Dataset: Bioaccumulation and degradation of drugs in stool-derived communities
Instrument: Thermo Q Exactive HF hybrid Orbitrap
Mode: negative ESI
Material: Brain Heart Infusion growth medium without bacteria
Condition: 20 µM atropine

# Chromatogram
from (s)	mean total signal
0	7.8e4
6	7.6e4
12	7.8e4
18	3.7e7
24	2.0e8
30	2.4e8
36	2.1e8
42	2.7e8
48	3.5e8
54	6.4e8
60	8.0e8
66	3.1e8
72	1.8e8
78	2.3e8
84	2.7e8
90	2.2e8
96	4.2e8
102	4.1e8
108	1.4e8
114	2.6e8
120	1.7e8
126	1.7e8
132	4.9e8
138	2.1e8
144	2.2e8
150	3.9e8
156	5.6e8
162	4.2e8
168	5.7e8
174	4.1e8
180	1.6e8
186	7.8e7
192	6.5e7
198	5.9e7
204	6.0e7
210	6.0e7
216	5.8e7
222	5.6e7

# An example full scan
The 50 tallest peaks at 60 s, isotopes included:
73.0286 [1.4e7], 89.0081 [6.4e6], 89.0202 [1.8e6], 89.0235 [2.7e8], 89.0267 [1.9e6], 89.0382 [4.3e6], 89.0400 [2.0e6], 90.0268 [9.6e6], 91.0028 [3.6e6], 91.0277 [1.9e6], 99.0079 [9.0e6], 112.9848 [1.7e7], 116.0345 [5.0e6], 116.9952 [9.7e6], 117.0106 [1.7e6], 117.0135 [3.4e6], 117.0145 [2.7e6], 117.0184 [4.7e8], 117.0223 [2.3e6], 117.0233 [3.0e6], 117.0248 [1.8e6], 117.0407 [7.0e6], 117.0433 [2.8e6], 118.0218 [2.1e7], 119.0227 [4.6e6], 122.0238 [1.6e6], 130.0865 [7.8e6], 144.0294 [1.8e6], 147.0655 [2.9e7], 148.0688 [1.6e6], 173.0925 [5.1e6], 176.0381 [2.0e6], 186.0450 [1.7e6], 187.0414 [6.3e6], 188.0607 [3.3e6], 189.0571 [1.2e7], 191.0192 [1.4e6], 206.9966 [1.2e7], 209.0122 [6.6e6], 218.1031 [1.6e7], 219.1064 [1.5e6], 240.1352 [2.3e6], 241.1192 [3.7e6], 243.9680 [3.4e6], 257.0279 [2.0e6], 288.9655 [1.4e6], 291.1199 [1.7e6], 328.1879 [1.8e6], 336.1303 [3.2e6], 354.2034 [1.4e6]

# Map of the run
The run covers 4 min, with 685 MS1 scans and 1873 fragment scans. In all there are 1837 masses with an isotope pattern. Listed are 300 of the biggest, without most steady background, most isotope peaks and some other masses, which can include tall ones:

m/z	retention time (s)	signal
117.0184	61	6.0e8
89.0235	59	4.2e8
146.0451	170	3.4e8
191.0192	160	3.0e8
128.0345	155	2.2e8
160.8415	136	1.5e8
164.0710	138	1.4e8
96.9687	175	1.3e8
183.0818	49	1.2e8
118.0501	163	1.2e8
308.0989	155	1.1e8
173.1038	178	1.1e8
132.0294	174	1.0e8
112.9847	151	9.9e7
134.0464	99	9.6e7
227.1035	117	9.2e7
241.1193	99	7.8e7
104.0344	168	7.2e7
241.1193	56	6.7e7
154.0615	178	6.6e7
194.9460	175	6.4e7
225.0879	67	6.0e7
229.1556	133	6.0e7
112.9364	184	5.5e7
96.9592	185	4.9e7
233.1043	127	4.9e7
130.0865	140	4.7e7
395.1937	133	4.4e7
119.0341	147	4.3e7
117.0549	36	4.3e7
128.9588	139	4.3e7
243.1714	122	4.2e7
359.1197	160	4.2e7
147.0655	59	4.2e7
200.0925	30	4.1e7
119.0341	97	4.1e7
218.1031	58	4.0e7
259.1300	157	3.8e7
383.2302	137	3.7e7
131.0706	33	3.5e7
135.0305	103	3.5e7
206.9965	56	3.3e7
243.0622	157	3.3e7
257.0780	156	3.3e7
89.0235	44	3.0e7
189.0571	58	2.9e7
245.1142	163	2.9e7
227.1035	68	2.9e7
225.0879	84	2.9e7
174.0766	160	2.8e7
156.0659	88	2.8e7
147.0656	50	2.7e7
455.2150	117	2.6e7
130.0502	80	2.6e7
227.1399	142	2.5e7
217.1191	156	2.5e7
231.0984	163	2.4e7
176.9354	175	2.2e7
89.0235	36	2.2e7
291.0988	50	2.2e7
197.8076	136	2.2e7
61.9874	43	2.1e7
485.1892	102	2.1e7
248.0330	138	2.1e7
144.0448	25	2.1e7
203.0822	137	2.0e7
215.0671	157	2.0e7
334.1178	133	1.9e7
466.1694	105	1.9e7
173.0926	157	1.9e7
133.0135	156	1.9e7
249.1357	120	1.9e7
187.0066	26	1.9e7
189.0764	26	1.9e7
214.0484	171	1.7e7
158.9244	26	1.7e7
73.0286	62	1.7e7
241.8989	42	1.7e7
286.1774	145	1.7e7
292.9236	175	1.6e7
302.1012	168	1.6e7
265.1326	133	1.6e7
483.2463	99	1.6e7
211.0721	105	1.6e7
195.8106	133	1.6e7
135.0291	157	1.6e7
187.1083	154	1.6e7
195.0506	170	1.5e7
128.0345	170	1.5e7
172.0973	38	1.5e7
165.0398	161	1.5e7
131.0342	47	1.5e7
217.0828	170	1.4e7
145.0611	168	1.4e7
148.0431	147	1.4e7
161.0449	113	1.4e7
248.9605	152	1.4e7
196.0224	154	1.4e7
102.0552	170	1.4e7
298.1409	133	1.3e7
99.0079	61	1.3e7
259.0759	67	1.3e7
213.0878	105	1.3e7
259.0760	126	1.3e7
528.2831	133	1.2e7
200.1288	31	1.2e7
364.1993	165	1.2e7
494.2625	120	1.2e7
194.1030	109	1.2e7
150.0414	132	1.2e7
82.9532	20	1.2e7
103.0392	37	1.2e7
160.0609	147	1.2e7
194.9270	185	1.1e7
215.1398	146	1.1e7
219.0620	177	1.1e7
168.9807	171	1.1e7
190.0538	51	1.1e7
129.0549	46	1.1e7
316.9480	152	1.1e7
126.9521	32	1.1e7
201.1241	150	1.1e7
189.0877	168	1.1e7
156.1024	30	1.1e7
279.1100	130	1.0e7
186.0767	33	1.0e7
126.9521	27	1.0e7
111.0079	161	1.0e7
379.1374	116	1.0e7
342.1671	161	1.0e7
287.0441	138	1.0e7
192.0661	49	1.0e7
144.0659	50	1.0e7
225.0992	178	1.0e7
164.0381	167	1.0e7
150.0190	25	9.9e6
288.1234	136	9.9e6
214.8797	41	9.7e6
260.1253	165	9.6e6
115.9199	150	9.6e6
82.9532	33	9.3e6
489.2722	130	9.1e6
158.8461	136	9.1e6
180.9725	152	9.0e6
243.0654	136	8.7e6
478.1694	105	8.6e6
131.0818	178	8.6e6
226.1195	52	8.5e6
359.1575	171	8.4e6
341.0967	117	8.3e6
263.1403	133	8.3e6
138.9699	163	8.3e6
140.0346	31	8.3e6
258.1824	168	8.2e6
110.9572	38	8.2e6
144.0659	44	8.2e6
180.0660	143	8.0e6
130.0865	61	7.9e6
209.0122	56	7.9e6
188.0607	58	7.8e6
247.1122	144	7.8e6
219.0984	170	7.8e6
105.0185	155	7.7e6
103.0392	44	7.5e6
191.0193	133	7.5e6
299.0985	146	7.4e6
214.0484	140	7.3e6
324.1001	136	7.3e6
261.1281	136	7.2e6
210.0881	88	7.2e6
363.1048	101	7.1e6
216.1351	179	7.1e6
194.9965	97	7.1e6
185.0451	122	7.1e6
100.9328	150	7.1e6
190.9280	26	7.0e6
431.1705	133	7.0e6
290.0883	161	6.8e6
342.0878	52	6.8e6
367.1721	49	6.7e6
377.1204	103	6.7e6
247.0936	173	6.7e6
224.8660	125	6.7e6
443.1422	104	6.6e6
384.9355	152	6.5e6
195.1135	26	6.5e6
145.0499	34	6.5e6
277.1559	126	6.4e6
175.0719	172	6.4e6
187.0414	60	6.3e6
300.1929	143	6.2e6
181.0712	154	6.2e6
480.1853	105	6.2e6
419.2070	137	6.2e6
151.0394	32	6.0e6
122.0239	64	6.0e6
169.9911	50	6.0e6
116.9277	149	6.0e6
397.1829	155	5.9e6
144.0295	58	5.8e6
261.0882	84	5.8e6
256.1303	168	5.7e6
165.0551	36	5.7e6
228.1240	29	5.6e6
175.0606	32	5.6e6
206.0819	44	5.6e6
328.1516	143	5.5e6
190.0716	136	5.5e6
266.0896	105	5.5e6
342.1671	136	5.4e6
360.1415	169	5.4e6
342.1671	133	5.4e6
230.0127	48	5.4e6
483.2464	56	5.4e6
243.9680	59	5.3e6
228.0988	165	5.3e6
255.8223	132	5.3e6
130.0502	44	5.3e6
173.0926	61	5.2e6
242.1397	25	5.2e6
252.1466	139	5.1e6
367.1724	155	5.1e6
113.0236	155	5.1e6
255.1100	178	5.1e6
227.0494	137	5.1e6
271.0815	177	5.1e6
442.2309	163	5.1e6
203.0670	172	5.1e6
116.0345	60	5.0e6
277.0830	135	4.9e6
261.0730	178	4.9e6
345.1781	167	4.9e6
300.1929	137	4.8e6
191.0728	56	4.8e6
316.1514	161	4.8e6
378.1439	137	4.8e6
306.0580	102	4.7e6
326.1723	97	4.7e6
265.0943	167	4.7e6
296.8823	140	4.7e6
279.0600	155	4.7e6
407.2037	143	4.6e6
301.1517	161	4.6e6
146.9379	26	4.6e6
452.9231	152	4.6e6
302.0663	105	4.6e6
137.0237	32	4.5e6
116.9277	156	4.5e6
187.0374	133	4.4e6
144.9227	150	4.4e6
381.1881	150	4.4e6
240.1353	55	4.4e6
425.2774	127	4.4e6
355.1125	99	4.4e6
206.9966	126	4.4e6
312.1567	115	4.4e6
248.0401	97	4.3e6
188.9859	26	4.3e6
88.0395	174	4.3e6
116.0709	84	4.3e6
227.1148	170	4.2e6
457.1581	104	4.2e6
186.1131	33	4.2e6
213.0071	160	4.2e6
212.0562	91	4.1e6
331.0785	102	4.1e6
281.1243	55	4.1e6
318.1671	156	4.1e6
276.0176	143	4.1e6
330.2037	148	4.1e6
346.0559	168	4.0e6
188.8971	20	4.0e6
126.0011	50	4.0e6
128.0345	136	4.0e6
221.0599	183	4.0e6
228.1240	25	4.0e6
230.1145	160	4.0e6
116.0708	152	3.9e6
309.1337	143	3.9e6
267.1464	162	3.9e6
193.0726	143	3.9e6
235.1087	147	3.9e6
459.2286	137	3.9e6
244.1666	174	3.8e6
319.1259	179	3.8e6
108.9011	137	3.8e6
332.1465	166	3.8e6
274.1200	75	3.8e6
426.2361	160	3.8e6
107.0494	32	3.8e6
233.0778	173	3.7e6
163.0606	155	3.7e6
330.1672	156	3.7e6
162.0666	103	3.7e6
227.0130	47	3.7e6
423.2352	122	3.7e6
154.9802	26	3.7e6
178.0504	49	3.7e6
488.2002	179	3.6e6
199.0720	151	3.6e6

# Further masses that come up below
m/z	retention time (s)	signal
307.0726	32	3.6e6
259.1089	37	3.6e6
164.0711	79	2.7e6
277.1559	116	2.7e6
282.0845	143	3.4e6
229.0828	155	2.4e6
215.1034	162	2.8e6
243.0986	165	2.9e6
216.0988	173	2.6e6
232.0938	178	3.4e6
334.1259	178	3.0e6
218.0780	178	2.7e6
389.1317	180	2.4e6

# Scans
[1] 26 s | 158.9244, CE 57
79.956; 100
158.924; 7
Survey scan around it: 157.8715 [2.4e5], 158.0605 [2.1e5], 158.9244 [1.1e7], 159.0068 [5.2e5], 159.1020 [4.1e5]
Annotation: [M-H]- of CH4O3S3, probably (sulfodisulfanyl)methane, CSSS(=O)(=O)O. A better scan would help confirm this. Confidence 0.74.
Ranked candidates for CH4O3S3 [M-H]-:
  (sulfodisulfanyl)methane, CSSS(=O)(=O)O: 0.74
  something else: 0.26

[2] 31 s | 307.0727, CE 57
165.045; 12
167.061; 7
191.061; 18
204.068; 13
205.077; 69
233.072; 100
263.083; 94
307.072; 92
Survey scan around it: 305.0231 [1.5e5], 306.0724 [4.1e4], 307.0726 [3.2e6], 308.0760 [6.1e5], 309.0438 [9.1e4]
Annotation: [M-H]- of C17H12N2O4, probably Flazin, O=C(O)c1cc2c([nH]c3ccccc32)c(-c2ccc(CO)o2)n1. Confidence 0.75. Likely class: Harmala alkaloids.
Fragment ions:
  167.061 C11H7N2-
  191.061 C13H7N2-
  205.077 C14H9N2-
  233.072 C15H9N2O- loss of C2H2O3
  263.083 C16H11N2O2- loss of CO2
  307.072 precursor
Ranked candidates for C17H12N2O4 [M-H]-:
  Flazin, O=C(O)c1cc2c([nH]c3ccccc32)c(-c2ccc(CO)o2)n1: 0.75
  something else: 0.25

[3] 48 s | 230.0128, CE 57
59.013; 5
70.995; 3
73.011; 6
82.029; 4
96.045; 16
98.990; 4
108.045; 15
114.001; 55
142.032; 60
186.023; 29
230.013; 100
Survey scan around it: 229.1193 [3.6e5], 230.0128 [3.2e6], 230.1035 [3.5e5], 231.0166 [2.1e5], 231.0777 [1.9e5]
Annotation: Tentatively O=C(O)C1CSC2(C(=O)O)CCC(=O)N12 (C8H9NO5S, [M-H]-). Confidence 0.54. Likely class: Carboxylic acids and derivatives.
Fragment ions:
  59.013 C2H3O2-
  70.995 C3H3S-
  73.011 C3H5S-
  82.029 C4H4NO-
  96.045 C5H6NO-
  98.990 C4H3OS-
  108.045 C6H6NO-
  114.001 C4H4NOS-
  142.032 C6H8NOS- loss of C2O4
  186.023 C7H8NO3S- loss of CO2
  230.013 precursor
Ranked candidates for C8H9NO5S [M-H]-:
  O=C(O)C1CSC2(C(=O)O)CCC(=O)N12: 0.54
  something else: 0.46

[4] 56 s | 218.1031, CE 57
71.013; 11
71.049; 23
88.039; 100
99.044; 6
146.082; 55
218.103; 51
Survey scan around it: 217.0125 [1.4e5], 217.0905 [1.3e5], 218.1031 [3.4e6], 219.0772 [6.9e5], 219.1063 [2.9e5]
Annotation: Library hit: pantothenic acid; C9H17NO5; [M-H]-; CC(C)(CO)C(O)C(=O)NCCC(=O)O.
Fragment ions:
  71.013 C3H3O2-
  71.049 C4H7O- (piece *C(C)(C)CO)
  88.039 C3H6NO2-
  99.044 C5H7O2-
  146.082 C6H12NO3- (piece *NC(=O)C(O)C(C)(C)CO)
  218.103 precursor

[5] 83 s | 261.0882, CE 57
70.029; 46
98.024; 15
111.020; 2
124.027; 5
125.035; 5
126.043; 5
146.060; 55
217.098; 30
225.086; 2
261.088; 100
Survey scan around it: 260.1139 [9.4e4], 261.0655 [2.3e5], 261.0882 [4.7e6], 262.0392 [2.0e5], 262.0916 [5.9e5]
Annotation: [M-H]- of C13H14N2O4; a weak lead is O=C(O)CC1NC(=O)C(Cc2ccccc2)NC1=O or something close to it. Confidence 0.67.
Fragment ions:
  70.029 C3H4NO-
  98.024 C4H4NO2-
  111.020 C4H3N2O2-
  125.035 C5H5N2O2-
  146.060 C9H8NO-
  217.098 C12H13N2O2- loss of CO2
  261.088 precursor

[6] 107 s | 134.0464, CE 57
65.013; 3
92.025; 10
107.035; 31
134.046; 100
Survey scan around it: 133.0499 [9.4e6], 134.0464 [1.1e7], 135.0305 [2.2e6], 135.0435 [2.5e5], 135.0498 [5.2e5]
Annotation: [M-H]- of C5H5N5, probably Adenine, Nc1nc[nH]c2ncnc1-2. A better scan would help confirm this. Confidence 0.88.
Fragment ions:
  65.013 C3HN2- loss of C2H3N3
  92.025 C4H2N3- loss of CH2N2
  107.035 C4H3N4- loss of HCN
  134.046 precursor
Ranked candidates for C5H5N5 [M-H]-:
  Adenine, Nc1nc[nH]c2ncnc1-2: 0.88
  something else: 0.12

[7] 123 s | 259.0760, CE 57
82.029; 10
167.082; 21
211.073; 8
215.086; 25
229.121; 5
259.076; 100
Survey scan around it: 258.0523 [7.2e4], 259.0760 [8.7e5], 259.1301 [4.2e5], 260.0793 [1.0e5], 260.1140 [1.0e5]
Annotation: Likely PyroGlu-Met, CSCCC(NC(=O)C1CCC(=O)N1)C(=O)O or a close isomer (C10H16N2O4S, [M-H]-). Confidence 0.71.
Fragment ions:
  82.029 C4H4NO-
  167.082 C8H11N2O2- loss of C2H4O2S
  215.086 C9H15N2O2S- loss of CO2
  259.076 precursor

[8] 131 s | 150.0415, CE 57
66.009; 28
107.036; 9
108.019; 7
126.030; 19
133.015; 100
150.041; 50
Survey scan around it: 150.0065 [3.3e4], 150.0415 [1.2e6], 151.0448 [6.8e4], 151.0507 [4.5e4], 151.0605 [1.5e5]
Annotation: [M-H]- of guanine (C5H5N5O); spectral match. c12[nH]cnc1nc(N)[nH]c2=O.
Fragment ions:
  107.036 C4H3N4- loss of HNCO
  108.019 C4H2N3O- loss of CH2N2
  150.041 precursor

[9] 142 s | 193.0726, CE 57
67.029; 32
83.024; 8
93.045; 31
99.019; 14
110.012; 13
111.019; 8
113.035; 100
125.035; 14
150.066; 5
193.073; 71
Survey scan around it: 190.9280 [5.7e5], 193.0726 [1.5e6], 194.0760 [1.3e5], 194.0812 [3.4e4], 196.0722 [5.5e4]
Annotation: [M-H]- of C8H10N4O2; a weak lead is Cyclo(-Gly-His), O=C1CNC(=O)C(Cc2cnc[nH]2)N1 or something close to it. Confidence 0.65.
Fragment ions:
  67.029 C3H3N2-
  83.024 C3H3N2O-
  93.045 C5H5N2-
  99.019 C3H3N2O2- loss of C5H6N2
  111.019 C4H3N2O2- loss of C4H6N2
  113.035 C4H5N2O2- loss of C4H4N2
  125.035 C5H5N2O2- loss of C3H4N2
  150.066 C7H8N3O- loss of HNCO
  193.073 precursor

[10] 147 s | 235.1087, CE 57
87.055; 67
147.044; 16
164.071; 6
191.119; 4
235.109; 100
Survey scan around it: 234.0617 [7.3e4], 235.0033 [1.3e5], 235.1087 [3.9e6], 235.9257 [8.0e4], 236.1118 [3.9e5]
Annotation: C12H16N2O3, seen as [M-H]-. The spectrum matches Ala-phe, C(Cc1ccccc1)(NC(=O)C(C)N)C(=O)O (MSI level 2).
Fragment ions:
  87.055 C3H7N2O-
  147.044 C9H7O2- (piece *C(Cc1ccccc1)C(=O)O)
  164.071 C9H10NO2- (piece *NC(Cc1ccccc1)C(=O)O)
  191.119 C11H15N2O- loss of CO2
  235.109 precursor

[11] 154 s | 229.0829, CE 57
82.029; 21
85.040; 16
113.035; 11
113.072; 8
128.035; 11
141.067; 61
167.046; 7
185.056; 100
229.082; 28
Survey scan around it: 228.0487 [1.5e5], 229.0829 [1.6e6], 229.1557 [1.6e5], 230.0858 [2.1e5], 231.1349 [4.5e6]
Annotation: Likely CC(O)C(NC(=O)C1CCC(=O)N1)C(=O)O or a close isomer (C9H14N2O5, [M-H]-). Confidence 0.73.
Fragment ions:
  82.029 C4H4NO-
  85.040 C3H5N2O-
  113.035 C4H5N2O2-
  113.072 C5H9N2O-
  128.035 C5H6NO3-
  141.067 C6H9N2O2- loss of C3H4O3
  167.046 C7H7N2O3- loss of C2H6O2
  185.056 C7H9N2O4- loss of C2H4O
  229.082 precursor

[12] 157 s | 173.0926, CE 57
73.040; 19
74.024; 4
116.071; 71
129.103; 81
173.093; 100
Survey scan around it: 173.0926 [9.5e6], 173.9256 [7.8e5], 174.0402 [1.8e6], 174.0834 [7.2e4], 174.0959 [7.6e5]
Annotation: Putatively Gly-Val (C7H14N2O3, [M-H]-): CC(C)C(N=C(O)CN)C(=O)O.
Fragment ions:
  73.040 C2H5N2O-
  116.071 C5H10NO2- loss of C2H3NO
  129.103 C6H13N2O- loss of CO2
  173.093 precursor

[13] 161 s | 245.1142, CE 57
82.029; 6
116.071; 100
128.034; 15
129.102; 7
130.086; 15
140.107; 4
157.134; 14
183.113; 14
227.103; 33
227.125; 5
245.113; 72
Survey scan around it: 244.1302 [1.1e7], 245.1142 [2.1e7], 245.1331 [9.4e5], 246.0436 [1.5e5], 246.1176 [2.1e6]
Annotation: [M-H]- of C10H18N2O5; a weak lead is Val-Glu, CC(C)C(N)C(=O)NC(CCC(=O)O)C(=O)O or something close to it. Confidence 0.54.
Fragment ions:
  82.029 C4H4NO-
  116.071 C5H10NO2-
  128.034 C5H6NO3-
  129.102 C6H13N2O-
  130.086 C6H12NO2-
  140.107 C8H14NO-
  157.134 C8H17N2O- loss of C2O4
  183.113 C9H15N2O2- loss of CH2O3
  227.103 C10H15N2O4- loss of H2O
  245.113 precursor

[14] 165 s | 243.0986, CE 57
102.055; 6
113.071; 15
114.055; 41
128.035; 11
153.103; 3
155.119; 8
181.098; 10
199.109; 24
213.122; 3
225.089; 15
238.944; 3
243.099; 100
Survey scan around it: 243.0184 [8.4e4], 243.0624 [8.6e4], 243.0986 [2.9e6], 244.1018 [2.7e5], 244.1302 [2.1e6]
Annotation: [M-H]- of C10H16N2O5; a weak lead is Prolylglutamic acid, O=C(O)CCC(NC(=O)C1CCCN1)C(=O)O or something close to it. Confidence 0.60.
Fragment ions:
  102.055 C4H8NO2-
  113.071 C5H9N2O-
  114.055 C5H8NO2-
  128.035 C5H6NO3-
  153.103 C8H13N2O- loss of C2H2O4
  155.119 C8H15N2O- loss of C2O4
  181.098 C9H13N2O2- loss of CH2O3
  199.109 C9H15N2O3- loss of CO2
  243.099 precursor

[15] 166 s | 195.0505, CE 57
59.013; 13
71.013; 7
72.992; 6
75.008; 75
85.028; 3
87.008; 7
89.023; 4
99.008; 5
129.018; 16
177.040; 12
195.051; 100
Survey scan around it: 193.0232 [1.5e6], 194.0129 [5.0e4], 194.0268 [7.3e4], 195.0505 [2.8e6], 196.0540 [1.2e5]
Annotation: Formula C6H12O7, ion [M-H]-. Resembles Gluconic acid (O=C(O)C(O)C(O)C(O)C(O)CO) but not peak for peak; possibly an isomer.
Fragment ions:
  59.013 C2H3O2-
  71.013 C3H3O2-
  72.992 C2HO3-
  75.008 C2H3O3-
  85.028 C4H5O2-
  87.008 C3H3O3-
  89.023 C3H5O3-
  99.008 C4H3O3-
  129.018 C5H5O4-
  177.040 C6H9O6- loss of H2O
  195.051 precursor

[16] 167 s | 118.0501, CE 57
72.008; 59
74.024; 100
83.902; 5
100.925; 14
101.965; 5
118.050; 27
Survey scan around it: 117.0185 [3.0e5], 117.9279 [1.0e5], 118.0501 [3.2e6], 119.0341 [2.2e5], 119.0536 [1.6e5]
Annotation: Best structure, with high confidence: threonine, CC(O)C(N)C(=O)O (C4H9NO3, [M-H]-). Confidence 0.93.
Fragment ions:
  72.008 C2H2NO2- loss of C2H6O
  74.024 C2H4NO2- glycinate
  118.050 precursor
Ranked candidates for C4H9NO3 [M-H]-:
  threonine, CC(O)C(N)C(=O)O: 0.93
  something else: 0.07

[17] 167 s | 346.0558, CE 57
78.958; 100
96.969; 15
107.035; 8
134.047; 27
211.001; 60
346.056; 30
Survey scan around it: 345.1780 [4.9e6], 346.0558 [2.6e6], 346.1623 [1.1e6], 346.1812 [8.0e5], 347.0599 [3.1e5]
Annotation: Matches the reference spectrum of 3'-AMP. Formula C10H14N5O7P, ion [M-H]-, structure Nc1ncnc2c1ncn2C1OC(CO)C(OP(=O)(O)O)C1O.
Fragment ions:
  78.958 O3P- metaphosphate
  96.969 H2O4P- dihydrogen phosphate
  346.056 precursor

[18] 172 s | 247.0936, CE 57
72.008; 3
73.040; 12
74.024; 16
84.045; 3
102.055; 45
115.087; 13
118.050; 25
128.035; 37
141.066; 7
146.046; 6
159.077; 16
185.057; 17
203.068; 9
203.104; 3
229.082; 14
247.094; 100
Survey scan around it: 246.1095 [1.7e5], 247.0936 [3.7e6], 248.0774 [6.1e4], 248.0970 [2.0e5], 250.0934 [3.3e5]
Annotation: [M-H]- of C9H16N2O6; a weak lead is Thr-Glu, CC(O)C(N)C(=O)NC(CCC(=O)O)C(=O)O or something close to it. Confidence 0.66.
Fragment ions:
  72.008 C2H2NO2-
  73.040 C2H5N2O-
  74.024 C2H4NO2-
  84.045 C4H6NO-
  102.055 C4H8NO2-
  115.087 C5H11N2O-
  118.050 C4H8NO3-
  128.035 C5H6NO3-
  141.066 C6H9N2O2-
  146.046 C5H8NO4-
  159.077 C6H11N2O3- loss of C3H4O3
  185.057 C7H9N2O4- loss of C2H6O2
  203.068 C7H11N2O5- loss of C2H4O
  203.104 C8H15N2O4- loss of CO2
  229.082 C9H13N2O5- loss of H2O
  247.094 precursor

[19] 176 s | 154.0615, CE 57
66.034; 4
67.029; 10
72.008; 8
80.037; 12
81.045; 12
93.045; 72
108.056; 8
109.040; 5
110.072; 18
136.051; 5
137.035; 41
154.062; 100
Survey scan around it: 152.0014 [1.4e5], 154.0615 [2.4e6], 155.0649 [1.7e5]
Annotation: [M-H]- of histidine (C6H9N3O2); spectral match. NC(Cc1cnc[nH]1)C(=O)O.
Fragment ions:
  66.034 C4H4N- loss of C2H4N2O2
  67.029 C3H3N2- loss of C3H5NO2
  72.008 C2H2NO2- loss of C4H6N2
  81.045 C4H5N2- (piece *Cc1cnc[nH]1)
  93.045 C5H5N2- loss of CH3NO2
  108.056 C5H6N3- loss of CH2O2
  109.040 C5H5N2O- loss of CH3NO
  110.072 C5H8N3- loss of CO2
  136.051 C6H6N3O- loss of H2O
  137.035 C6H5N2O2- loss of NH3
  154.062 precursor

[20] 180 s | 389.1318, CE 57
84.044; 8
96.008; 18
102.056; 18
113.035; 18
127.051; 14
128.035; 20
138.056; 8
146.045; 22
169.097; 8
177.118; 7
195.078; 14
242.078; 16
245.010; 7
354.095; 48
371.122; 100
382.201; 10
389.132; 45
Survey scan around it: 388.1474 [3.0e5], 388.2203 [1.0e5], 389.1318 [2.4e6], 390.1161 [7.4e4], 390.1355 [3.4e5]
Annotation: [M-H]- of C14H22N4O9; a weak lead is Asp-Gln-Glu, NC(=O)CCC(NC(=O)C(N)CC(=O)O)C(=O)NC(CCC(=O)O)C(=O)O or something close to it. Confidence 0.56. Likely class: Polypeptides.
Fragment ions:
  84.044 C4H6NO-
  96.008 C4H2NO2-
  102.056 C4H8NO2-
  113.035 C4H5N2O2-
  127.051 C5H7N2O2-
  128.035 C5H6NO3-
  138.056 C7H8NO2-
  146.045 C5H8NO4-
  169.097 C8H13N2O2-
  195.078 C9H11N2O3-
  354.095 C14H16N3O8- loss of H2O + NH3
  371.122 C14H19N4O8- loss of H2O
  389.132 precursor

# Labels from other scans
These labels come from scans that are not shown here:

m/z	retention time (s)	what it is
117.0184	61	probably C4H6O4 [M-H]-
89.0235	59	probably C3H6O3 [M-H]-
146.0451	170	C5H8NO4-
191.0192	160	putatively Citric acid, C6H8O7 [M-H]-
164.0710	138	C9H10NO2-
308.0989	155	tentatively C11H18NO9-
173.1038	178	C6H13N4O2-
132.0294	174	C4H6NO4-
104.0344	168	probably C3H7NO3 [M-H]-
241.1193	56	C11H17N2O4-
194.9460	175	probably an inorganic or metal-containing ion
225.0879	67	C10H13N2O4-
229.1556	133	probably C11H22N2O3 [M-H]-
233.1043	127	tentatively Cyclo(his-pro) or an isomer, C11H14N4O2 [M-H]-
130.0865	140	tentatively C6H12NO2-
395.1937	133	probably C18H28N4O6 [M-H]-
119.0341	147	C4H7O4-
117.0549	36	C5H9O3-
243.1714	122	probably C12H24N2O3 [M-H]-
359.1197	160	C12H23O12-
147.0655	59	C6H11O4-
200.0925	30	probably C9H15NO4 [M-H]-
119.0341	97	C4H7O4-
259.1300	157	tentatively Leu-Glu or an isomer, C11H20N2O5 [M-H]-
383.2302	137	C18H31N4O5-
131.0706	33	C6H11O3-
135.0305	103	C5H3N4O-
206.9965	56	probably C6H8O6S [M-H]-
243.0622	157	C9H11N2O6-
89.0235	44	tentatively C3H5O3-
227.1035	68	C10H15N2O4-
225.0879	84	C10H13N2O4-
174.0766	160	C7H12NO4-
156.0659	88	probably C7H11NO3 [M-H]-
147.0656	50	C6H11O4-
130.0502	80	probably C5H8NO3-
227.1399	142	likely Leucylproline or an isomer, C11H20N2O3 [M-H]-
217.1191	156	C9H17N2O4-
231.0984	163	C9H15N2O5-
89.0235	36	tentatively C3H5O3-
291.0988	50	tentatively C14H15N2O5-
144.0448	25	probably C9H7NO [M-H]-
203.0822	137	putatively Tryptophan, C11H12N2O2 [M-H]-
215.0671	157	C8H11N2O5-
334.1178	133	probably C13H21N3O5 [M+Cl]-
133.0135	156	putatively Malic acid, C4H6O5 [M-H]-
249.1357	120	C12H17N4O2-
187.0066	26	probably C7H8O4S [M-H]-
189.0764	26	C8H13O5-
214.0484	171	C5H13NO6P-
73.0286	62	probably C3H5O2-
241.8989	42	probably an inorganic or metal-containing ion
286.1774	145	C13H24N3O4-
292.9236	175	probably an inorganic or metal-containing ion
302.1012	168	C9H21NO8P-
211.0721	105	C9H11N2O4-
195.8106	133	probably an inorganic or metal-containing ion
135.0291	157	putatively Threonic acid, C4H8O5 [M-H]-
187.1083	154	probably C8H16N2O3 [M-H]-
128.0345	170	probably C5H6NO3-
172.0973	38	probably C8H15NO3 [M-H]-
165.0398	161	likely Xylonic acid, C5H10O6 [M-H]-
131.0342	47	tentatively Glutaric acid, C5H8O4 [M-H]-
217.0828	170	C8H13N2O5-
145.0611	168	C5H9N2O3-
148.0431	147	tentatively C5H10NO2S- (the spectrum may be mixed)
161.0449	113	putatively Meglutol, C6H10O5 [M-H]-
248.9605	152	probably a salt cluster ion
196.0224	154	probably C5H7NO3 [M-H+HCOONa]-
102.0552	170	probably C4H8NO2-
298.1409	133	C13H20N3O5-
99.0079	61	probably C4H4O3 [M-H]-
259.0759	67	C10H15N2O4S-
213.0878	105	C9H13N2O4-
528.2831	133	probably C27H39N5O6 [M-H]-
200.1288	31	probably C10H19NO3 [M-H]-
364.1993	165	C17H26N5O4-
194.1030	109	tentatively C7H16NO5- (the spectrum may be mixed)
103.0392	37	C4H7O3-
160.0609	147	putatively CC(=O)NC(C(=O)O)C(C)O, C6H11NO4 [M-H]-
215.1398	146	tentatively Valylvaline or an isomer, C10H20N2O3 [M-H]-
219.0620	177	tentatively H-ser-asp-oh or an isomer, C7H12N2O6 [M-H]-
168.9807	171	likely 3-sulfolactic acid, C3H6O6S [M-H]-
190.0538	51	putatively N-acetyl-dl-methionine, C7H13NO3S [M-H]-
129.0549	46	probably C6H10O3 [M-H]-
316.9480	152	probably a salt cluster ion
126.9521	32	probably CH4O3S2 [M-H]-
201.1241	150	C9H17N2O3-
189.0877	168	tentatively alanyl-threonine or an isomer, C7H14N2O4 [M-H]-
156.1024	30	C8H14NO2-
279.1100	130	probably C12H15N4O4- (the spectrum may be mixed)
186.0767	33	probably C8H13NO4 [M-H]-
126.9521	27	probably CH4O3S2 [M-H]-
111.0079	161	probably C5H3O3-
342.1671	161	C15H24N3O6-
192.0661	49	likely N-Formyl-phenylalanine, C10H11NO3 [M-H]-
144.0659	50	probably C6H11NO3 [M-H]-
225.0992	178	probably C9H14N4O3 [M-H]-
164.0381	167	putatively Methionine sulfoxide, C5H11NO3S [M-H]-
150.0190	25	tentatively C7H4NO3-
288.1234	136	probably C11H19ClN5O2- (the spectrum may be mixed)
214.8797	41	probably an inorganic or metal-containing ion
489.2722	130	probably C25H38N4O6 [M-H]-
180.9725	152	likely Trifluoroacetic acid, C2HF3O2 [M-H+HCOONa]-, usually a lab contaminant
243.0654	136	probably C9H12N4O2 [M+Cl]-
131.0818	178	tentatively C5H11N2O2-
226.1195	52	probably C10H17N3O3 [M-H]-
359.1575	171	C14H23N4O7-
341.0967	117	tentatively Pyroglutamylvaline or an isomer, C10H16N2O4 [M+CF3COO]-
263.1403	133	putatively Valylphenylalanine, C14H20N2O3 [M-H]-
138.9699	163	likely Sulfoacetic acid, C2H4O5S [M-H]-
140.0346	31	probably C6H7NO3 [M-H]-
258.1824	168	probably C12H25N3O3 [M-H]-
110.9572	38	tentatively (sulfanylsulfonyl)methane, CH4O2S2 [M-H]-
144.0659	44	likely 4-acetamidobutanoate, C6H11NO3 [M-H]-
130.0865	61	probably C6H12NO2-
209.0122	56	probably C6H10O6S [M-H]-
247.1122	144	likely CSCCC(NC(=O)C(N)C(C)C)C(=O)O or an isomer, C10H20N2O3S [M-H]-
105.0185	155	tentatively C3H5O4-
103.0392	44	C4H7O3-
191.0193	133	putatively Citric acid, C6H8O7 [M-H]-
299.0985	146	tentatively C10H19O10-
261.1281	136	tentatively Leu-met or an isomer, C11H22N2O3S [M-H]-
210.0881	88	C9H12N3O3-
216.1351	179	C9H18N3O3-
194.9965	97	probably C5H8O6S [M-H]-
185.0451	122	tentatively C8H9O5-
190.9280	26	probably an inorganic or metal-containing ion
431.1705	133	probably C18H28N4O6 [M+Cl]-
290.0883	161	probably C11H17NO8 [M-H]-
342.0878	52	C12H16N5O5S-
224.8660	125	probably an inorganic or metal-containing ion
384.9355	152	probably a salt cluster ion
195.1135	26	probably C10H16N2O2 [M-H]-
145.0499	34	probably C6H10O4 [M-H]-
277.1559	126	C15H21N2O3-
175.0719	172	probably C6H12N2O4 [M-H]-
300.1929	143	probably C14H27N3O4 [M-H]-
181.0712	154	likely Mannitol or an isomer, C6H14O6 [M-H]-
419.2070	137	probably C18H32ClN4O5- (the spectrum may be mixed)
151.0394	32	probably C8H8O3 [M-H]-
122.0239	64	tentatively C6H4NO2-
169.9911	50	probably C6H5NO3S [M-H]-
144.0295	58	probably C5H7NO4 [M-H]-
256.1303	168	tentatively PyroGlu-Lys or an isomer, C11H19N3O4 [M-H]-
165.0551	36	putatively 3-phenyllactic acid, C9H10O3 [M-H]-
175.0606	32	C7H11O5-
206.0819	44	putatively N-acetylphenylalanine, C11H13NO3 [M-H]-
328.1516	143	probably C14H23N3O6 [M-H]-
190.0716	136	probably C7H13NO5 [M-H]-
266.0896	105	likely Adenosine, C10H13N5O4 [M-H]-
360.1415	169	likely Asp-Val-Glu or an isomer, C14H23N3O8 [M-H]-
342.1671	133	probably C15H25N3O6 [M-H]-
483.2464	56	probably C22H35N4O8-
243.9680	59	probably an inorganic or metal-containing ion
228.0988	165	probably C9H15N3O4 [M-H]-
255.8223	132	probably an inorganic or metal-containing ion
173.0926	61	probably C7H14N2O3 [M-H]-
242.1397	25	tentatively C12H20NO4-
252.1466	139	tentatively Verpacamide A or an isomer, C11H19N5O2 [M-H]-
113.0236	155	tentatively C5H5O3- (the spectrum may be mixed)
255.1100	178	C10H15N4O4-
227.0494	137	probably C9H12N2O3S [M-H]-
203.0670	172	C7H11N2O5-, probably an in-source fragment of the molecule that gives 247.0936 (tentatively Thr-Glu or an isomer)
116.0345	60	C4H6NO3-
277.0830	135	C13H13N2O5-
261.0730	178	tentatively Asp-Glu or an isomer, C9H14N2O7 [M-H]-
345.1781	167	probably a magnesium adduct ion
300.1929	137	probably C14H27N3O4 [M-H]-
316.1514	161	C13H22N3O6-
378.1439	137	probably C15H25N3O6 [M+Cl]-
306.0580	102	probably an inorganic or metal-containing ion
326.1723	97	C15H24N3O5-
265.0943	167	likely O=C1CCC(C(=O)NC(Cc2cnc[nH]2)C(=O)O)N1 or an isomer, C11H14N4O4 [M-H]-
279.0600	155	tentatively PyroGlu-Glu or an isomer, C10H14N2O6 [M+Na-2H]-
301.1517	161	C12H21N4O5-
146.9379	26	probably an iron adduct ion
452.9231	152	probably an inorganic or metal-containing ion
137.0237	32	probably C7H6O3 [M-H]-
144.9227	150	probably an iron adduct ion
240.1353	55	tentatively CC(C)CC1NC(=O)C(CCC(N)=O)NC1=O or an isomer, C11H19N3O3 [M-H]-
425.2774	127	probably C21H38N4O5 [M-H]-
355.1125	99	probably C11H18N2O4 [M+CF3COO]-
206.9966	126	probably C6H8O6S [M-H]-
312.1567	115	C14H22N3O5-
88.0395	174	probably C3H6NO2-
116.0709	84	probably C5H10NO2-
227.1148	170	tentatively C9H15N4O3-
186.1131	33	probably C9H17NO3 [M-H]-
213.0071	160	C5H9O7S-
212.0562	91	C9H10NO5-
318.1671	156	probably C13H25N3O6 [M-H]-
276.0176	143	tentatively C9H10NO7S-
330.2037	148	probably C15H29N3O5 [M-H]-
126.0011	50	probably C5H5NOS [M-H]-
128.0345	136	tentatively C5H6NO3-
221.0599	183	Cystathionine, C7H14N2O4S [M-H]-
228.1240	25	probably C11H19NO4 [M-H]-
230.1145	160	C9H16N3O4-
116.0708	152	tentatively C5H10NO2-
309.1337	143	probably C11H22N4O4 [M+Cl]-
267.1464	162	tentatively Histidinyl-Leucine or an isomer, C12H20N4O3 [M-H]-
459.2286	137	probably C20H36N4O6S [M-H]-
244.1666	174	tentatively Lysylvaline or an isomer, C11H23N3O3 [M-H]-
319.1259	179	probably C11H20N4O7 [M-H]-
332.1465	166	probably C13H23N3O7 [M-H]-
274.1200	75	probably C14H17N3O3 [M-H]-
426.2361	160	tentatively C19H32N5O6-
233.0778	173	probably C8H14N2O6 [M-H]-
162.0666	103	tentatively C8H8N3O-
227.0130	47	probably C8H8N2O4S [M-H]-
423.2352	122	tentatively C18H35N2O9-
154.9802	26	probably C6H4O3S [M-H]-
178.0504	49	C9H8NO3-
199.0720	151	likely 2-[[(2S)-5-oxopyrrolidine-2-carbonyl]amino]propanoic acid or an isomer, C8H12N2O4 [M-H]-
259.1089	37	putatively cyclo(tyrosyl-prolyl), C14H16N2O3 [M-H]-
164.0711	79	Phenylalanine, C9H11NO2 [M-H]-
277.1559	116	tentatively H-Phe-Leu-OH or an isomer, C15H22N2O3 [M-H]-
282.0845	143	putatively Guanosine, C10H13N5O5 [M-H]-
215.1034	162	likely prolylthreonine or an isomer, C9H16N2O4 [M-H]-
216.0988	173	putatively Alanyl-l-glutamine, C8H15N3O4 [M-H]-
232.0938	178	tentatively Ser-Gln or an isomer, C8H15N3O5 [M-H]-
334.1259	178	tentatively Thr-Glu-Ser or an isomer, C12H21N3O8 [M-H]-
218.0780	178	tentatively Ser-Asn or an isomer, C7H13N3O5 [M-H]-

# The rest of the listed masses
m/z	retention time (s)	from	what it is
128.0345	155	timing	probably [M-H]- of the molecule that gives 196.0224 (C5H7NO3)
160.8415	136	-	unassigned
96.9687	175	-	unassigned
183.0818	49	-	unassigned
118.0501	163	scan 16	threonine, C4H9NO3 [M-H]-
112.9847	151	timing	probably [M-H]- of the molecule that gives 180.9725 (likely Trifluoroacetic acid), usually a lab contaminant
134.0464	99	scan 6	likely Adenine, C5H5N5 [M-H]-
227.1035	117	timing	probably [M-H]- of the molecule that gives 341.0967 (tentatively Pyroglutamylvaline or an isomer)
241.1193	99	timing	probably [M-H]- of the molecule that gives 355.1125 (C11H18N2O4)
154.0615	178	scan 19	putatively histidine, C6H9N3O2 [M-H]-
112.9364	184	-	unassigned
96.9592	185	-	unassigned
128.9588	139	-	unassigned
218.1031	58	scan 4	putatively pantothenic acid, C9H17NO5 [M-H]-
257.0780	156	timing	probably [M-H]- of the molecule that gives 279.0600 (tentatively PyroGlu-Glu or an isomer)
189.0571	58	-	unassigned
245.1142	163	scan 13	tentatively Val-Glu or an isomer, C10H18N2O5 [M-H]-
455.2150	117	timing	probably [2M-H]- of the molecule that gives 341.0967 (tentatively Pyroglutamylvaline or an isomer)
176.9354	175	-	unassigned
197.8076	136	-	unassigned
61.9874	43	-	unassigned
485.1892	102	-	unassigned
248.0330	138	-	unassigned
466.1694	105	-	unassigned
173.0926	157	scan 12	putatively Gly-Val, C7H14N2O3 [M-H]-
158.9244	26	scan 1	likely (sulfodisulfanyl)methane, CH4O3S3 [M-H]-
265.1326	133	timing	probably [M+Cl]- of the molecule that gives 229.1556 (C11H22N2O3)
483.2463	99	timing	probably [2M-H]- of the molecule that gives 355.1125 (C11H18N2O4)
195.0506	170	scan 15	tentatively Gluconic acid or an isomer, C6H12O7 [M-H]-
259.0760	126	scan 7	likely PyroGlu-Met or an isomer, C10H16N2O4S [M-H]-
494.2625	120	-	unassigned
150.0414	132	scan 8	putatively guanine, C5H5N5O [M-H]-
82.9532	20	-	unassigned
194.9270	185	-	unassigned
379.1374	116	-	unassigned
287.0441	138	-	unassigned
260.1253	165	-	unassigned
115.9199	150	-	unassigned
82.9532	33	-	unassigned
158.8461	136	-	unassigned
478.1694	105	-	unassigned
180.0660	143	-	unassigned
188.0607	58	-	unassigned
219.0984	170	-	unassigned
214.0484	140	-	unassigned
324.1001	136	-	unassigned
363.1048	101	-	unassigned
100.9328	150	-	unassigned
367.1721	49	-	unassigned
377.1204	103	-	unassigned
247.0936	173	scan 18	tentatively Thr-Glu or an isomer, C9H16N2O6 [M-H]-
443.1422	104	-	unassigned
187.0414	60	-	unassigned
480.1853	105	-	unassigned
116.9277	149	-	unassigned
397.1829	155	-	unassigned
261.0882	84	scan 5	tentatively O=C(O)CC1NC(=O)C(Cc2ccccc2)NC1=O or an isomer, C13H14N2O4 [M-H]-
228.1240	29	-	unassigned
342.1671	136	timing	probably [M-H]- of the molecule that gives 378.1439 (C15H25N3O6)
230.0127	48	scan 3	tentatively O=C(O)C1CSC2(C(=O)O)CCC(=O)N12, C8H9NO5S [M-H]-
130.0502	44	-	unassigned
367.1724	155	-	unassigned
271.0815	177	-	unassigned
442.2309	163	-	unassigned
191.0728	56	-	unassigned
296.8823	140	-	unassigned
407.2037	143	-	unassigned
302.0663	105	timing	probably [M+Cl]- of the molecule that gives 266.0896 (likely Adenosine)
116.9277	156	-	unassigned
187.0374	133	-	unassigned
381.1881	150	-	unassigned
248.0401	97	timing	probably [M+CF3COO]- of the molecule that gives 134.0464 (likely Adenine)
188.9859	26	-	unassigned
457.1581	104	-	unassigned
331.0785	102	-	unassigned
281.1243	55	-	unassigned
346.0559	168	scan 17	putatively 3'-AMP, C10H14N5O7P [M-H]-
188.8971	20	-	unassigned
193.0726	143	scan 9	tentatively Cyclo(-Gly-His) or an isomer, C8H10N4O2 [M-H]-
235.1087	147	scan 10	putatively Ala-phe, C12H16N2O3 [M-H]-
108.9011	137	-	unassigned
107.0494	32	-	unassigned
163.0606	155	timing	probably [M-H-H2O]- of the molecule that gives 181.0712 (likely Mannitol or an isomer)
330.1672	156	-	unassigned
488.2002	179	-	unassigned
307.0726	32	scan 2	likely Flazin, C17H12N2O4 [M-H]-
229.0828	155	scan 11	likely CC(O)C(NC(=O)C1CCC(=O)N1)C(=O)O or an isomer, C9H14N2O5 [M-H]-
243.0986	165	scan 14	tentatively Prolylglutamic acid or an isomer, C10H16N2O5 [M-H]-
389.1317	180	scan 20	tentatively Asp-Gln-Glu or an isomer, C14H22N4O9 [M-H]-

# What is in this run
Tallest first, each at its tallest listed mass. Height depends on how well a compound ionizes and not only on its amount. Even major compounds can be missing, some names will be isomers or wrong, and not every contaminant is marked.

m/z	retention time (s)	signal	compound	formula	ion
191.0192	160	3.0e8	putatively Citric acid	C6H8O7	[M-H]-
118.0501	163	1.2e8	threonine	C4H9NO3	[M-H]-
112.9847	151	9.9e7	likely Trifluoroacetic acid, usually a lab contaminant	C2HF3O2	probably [M-H]-
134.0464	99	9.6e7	likely Adenine	C5H5N5	[M-H]-
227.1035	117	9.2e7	tentatively Pyroglutamylvaline or an isomer	C10H16N2O4	probably [M-H]-
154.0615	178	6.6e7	putatively histidine	C6H9N3O2	[M-H]-
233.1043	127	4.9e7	tentatively Cyclo(his-pro) or an isomer	C11H14N4O2	[M-H]-
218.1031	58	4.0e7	putatively pantothenic acid	C9H17NO5	[M-H]-
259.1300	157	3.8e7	tentatively Leu-Glu or an isomer	C11H20N2O5	[M-H]-
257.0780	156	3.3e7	tentatively PyroGlu-Glu or an isomer	C10H14N2O6	probably [M-H]-
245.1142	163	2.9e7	tentatively Val-Glu or an isomer	C10H18N2O5	[M-H]-
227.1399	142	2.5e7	likely Leucylproline or an isomer	C11H20N2O3	[M-H]-
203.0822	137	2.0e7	putatively Tryptophan	C11H12N2O2	[M-H]-
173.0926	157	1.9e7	putatively Gly-Val	C7H14N2O3	[M-H]-
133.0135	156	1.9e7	putatively Malic acid	C4H6O5	[M-H]-
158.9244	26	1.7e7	likely (sulfodisulfanyl)methane	CH4O3S3	[M-H]-
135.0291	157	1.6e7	putatively Threonic acid	C4H8O5	[M-H]-
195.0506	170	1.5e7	tentatively Gluconic acid or an isomer	C6H12O7	[M-H]-
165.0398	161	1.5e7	likely Xylonic acid	C5H10O6	[M-H]-
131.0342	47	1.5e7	tentatively Glutaric acid	C5H8O4	[M-H]-
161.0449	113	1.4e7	putatively Meglutol	C6H10O5	[M-H]-
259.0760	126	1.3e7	likely PyroGlu-Met or an isomer	C10H16N2O4S	[M-H]-
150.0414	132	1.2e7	putatively guanine	C5H5N5O	[M-H]-
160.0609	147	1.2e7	putatively CC(=O)NC(C(=O)O)C(C)O	C6H11NO4	[M-H]-
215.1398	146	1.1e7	tentatively Valylvaline or an isomer	C10H20N2O3	[M-H]-
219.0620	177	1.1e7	tentatively H-ser-asp-oh or an isomer	C7H12N2O6	[M-H]-
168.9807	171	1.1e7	likely 3-sulfolactic acid	C3H6O6S	[M-H]-
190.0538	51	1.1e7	putatively N-acetyl-dl-methionine	C7H13NO3S	[M-H]-
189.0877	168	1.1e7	tentatively alanyl-threonine or an isomer	C7H14N2O4	[M-H]-
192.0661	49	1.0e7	likely N-Formyl-phenylalanine	C10H11NO3	[M-H]-
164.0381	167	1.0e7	putatively Methionine sulfoxide	C5H11NO3S	[M-H]-
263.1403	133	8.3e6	putatively Valylphenylalanine	C14H20N2O3	[M-H]-
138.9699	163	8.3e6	likely Sulfoacetic acid	C2H4O5S	[M-H]-
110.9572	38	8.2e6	tentatively (sulfanylsulfonyl)methane	CH4O2S2	[M-H]-
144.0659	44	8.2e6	likely 4-acetamidobutanoate	C6H11NO3	[M-H]-
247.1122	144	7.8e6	likely CSCCC(NC(=O)C(N)C(C)C)C(=O)O or an isomer	C10H20N2O3S	[M-H]-
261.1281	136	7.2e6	tentatively Leu-met or an isomer	C11H22N2O3S	[M-H]-
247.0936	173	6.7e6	tentatively Thr-Glu or an isomer	C9H16N2O6	[M-H]-
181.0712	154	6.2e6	likely Mannitol or an isomer	C6H14O6	[M-H]-
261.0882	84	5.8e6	tentatively O=C(O)CC1NC(=O)C(Cc2ccccc2)NC1=O or an isomer	C13H14N2O4	[M-H]-
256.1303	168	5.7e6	tentatively PyroGlu-Lys or an isomer	C11H19N3O4	[M-H]-
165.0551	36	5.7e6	putatively 3-phenyllactic acid	C9H10O3	[M-H]-
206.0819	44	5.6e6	putatively N-acetylphenylalanine	C11H13NO3	[M-H]-
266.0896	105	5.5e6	likely Adenosine	C10H13N5O4	[M-H]-
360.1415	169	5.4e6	likely Asp-Val-Glu or an isomer	C14H23N3O8	[M-H]-
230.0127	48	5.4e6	tentatively O=C(O)C1CSC2(C(=O)O)CCC(=O)N12	C8H9NO5S	[M-H]-
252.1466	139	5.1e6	tentatively Verpacamide A or an isomer	C11H19N5O2	[M-H]-
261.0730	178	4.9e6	tentatively Asp-Glu or an isomer	C9H14N2O7	[M-H]-
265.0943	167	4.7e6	likely O=C1CCC(C(=O)NC(Cc2cnc[nH]2)C(=O)O)N1 or an isomer	C11H14N4O4	[M-H]-
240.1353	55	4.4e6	tentatively CC(C)CC1NC(=O)C(CCC(N)=O)NC1=O or an isomer	C11H19N3O3	[M-H]-
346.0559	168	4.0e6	putatively 3'-AMP	C10H14N5O7P	[M-H]-
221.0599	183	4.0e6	Cystathionine	C7H14N2O4S	[M-H]-
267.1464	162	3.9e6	tentatively Histidinyl-Leucine or an isomer	C12H20N4O3	[M-H]-
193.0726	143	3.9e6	tentatively Cyclo(-Gly-His) or an isomer	C8H10N4O2	[M-H]-
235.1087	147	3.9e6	putatively Ala-phe	C12H16N2O3	[M-H]-
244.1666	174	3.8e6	tentatively Lysylvaline or an isomer	C11H23N3O3	[M-H]-
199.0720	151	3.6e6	likely 2-[[(2S)-5-oxopyrrolidine-2-carbonyl]amino]propanoic acid or an isomer	C8H12N2O4	[M-H]-
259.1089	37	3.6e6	putatively cyclo(tyrosyl-prolyl)	C14H16N2O3	[M-H]-
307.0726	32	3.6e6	likely Flazin	C17H12N2O4	[M-H]-
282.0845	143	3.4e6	putatively Guanosine	C10H13N5O5	[M-H]-
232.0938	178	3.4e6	tentatively Ser-Gln or an isomer	C8H15N3O5	[M-H]-
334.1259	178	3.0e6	tentatively Thr-Glu-Ser or an isomer	C12H21N3O8	[M-H]-
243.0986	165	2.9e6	tentatively Prolylglutamic acid or an isomer	C10H16N2O5	[M-H]-
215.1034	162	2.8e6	likely prolylthreonine or an isomer	C9H16N2O4	[M-H]-
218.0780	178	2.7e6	tentatively Ser-Asn or an isomer	C7H13N3O5	[M-H]-
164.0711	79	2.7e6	Phenylalanine	C9H11NO2	[M-H]-
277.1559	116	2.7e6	tentatively H-Phe-Leu-OH or an isomer	C15H22N2O3	[M-H]-
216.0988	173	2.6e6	putatively Alanyl-l-glutamine	C8H15N3O4	[M-H]-
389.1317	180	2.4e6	tentatively Asp-Gln-Glu or an isomer	C14H22N4O9	[M-H]-
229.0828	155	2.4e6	likely CC(O)C(NC(=O)C1CCC(=O)N1)C(=O)O or an isomer	C9H14N2O5	[M-H]-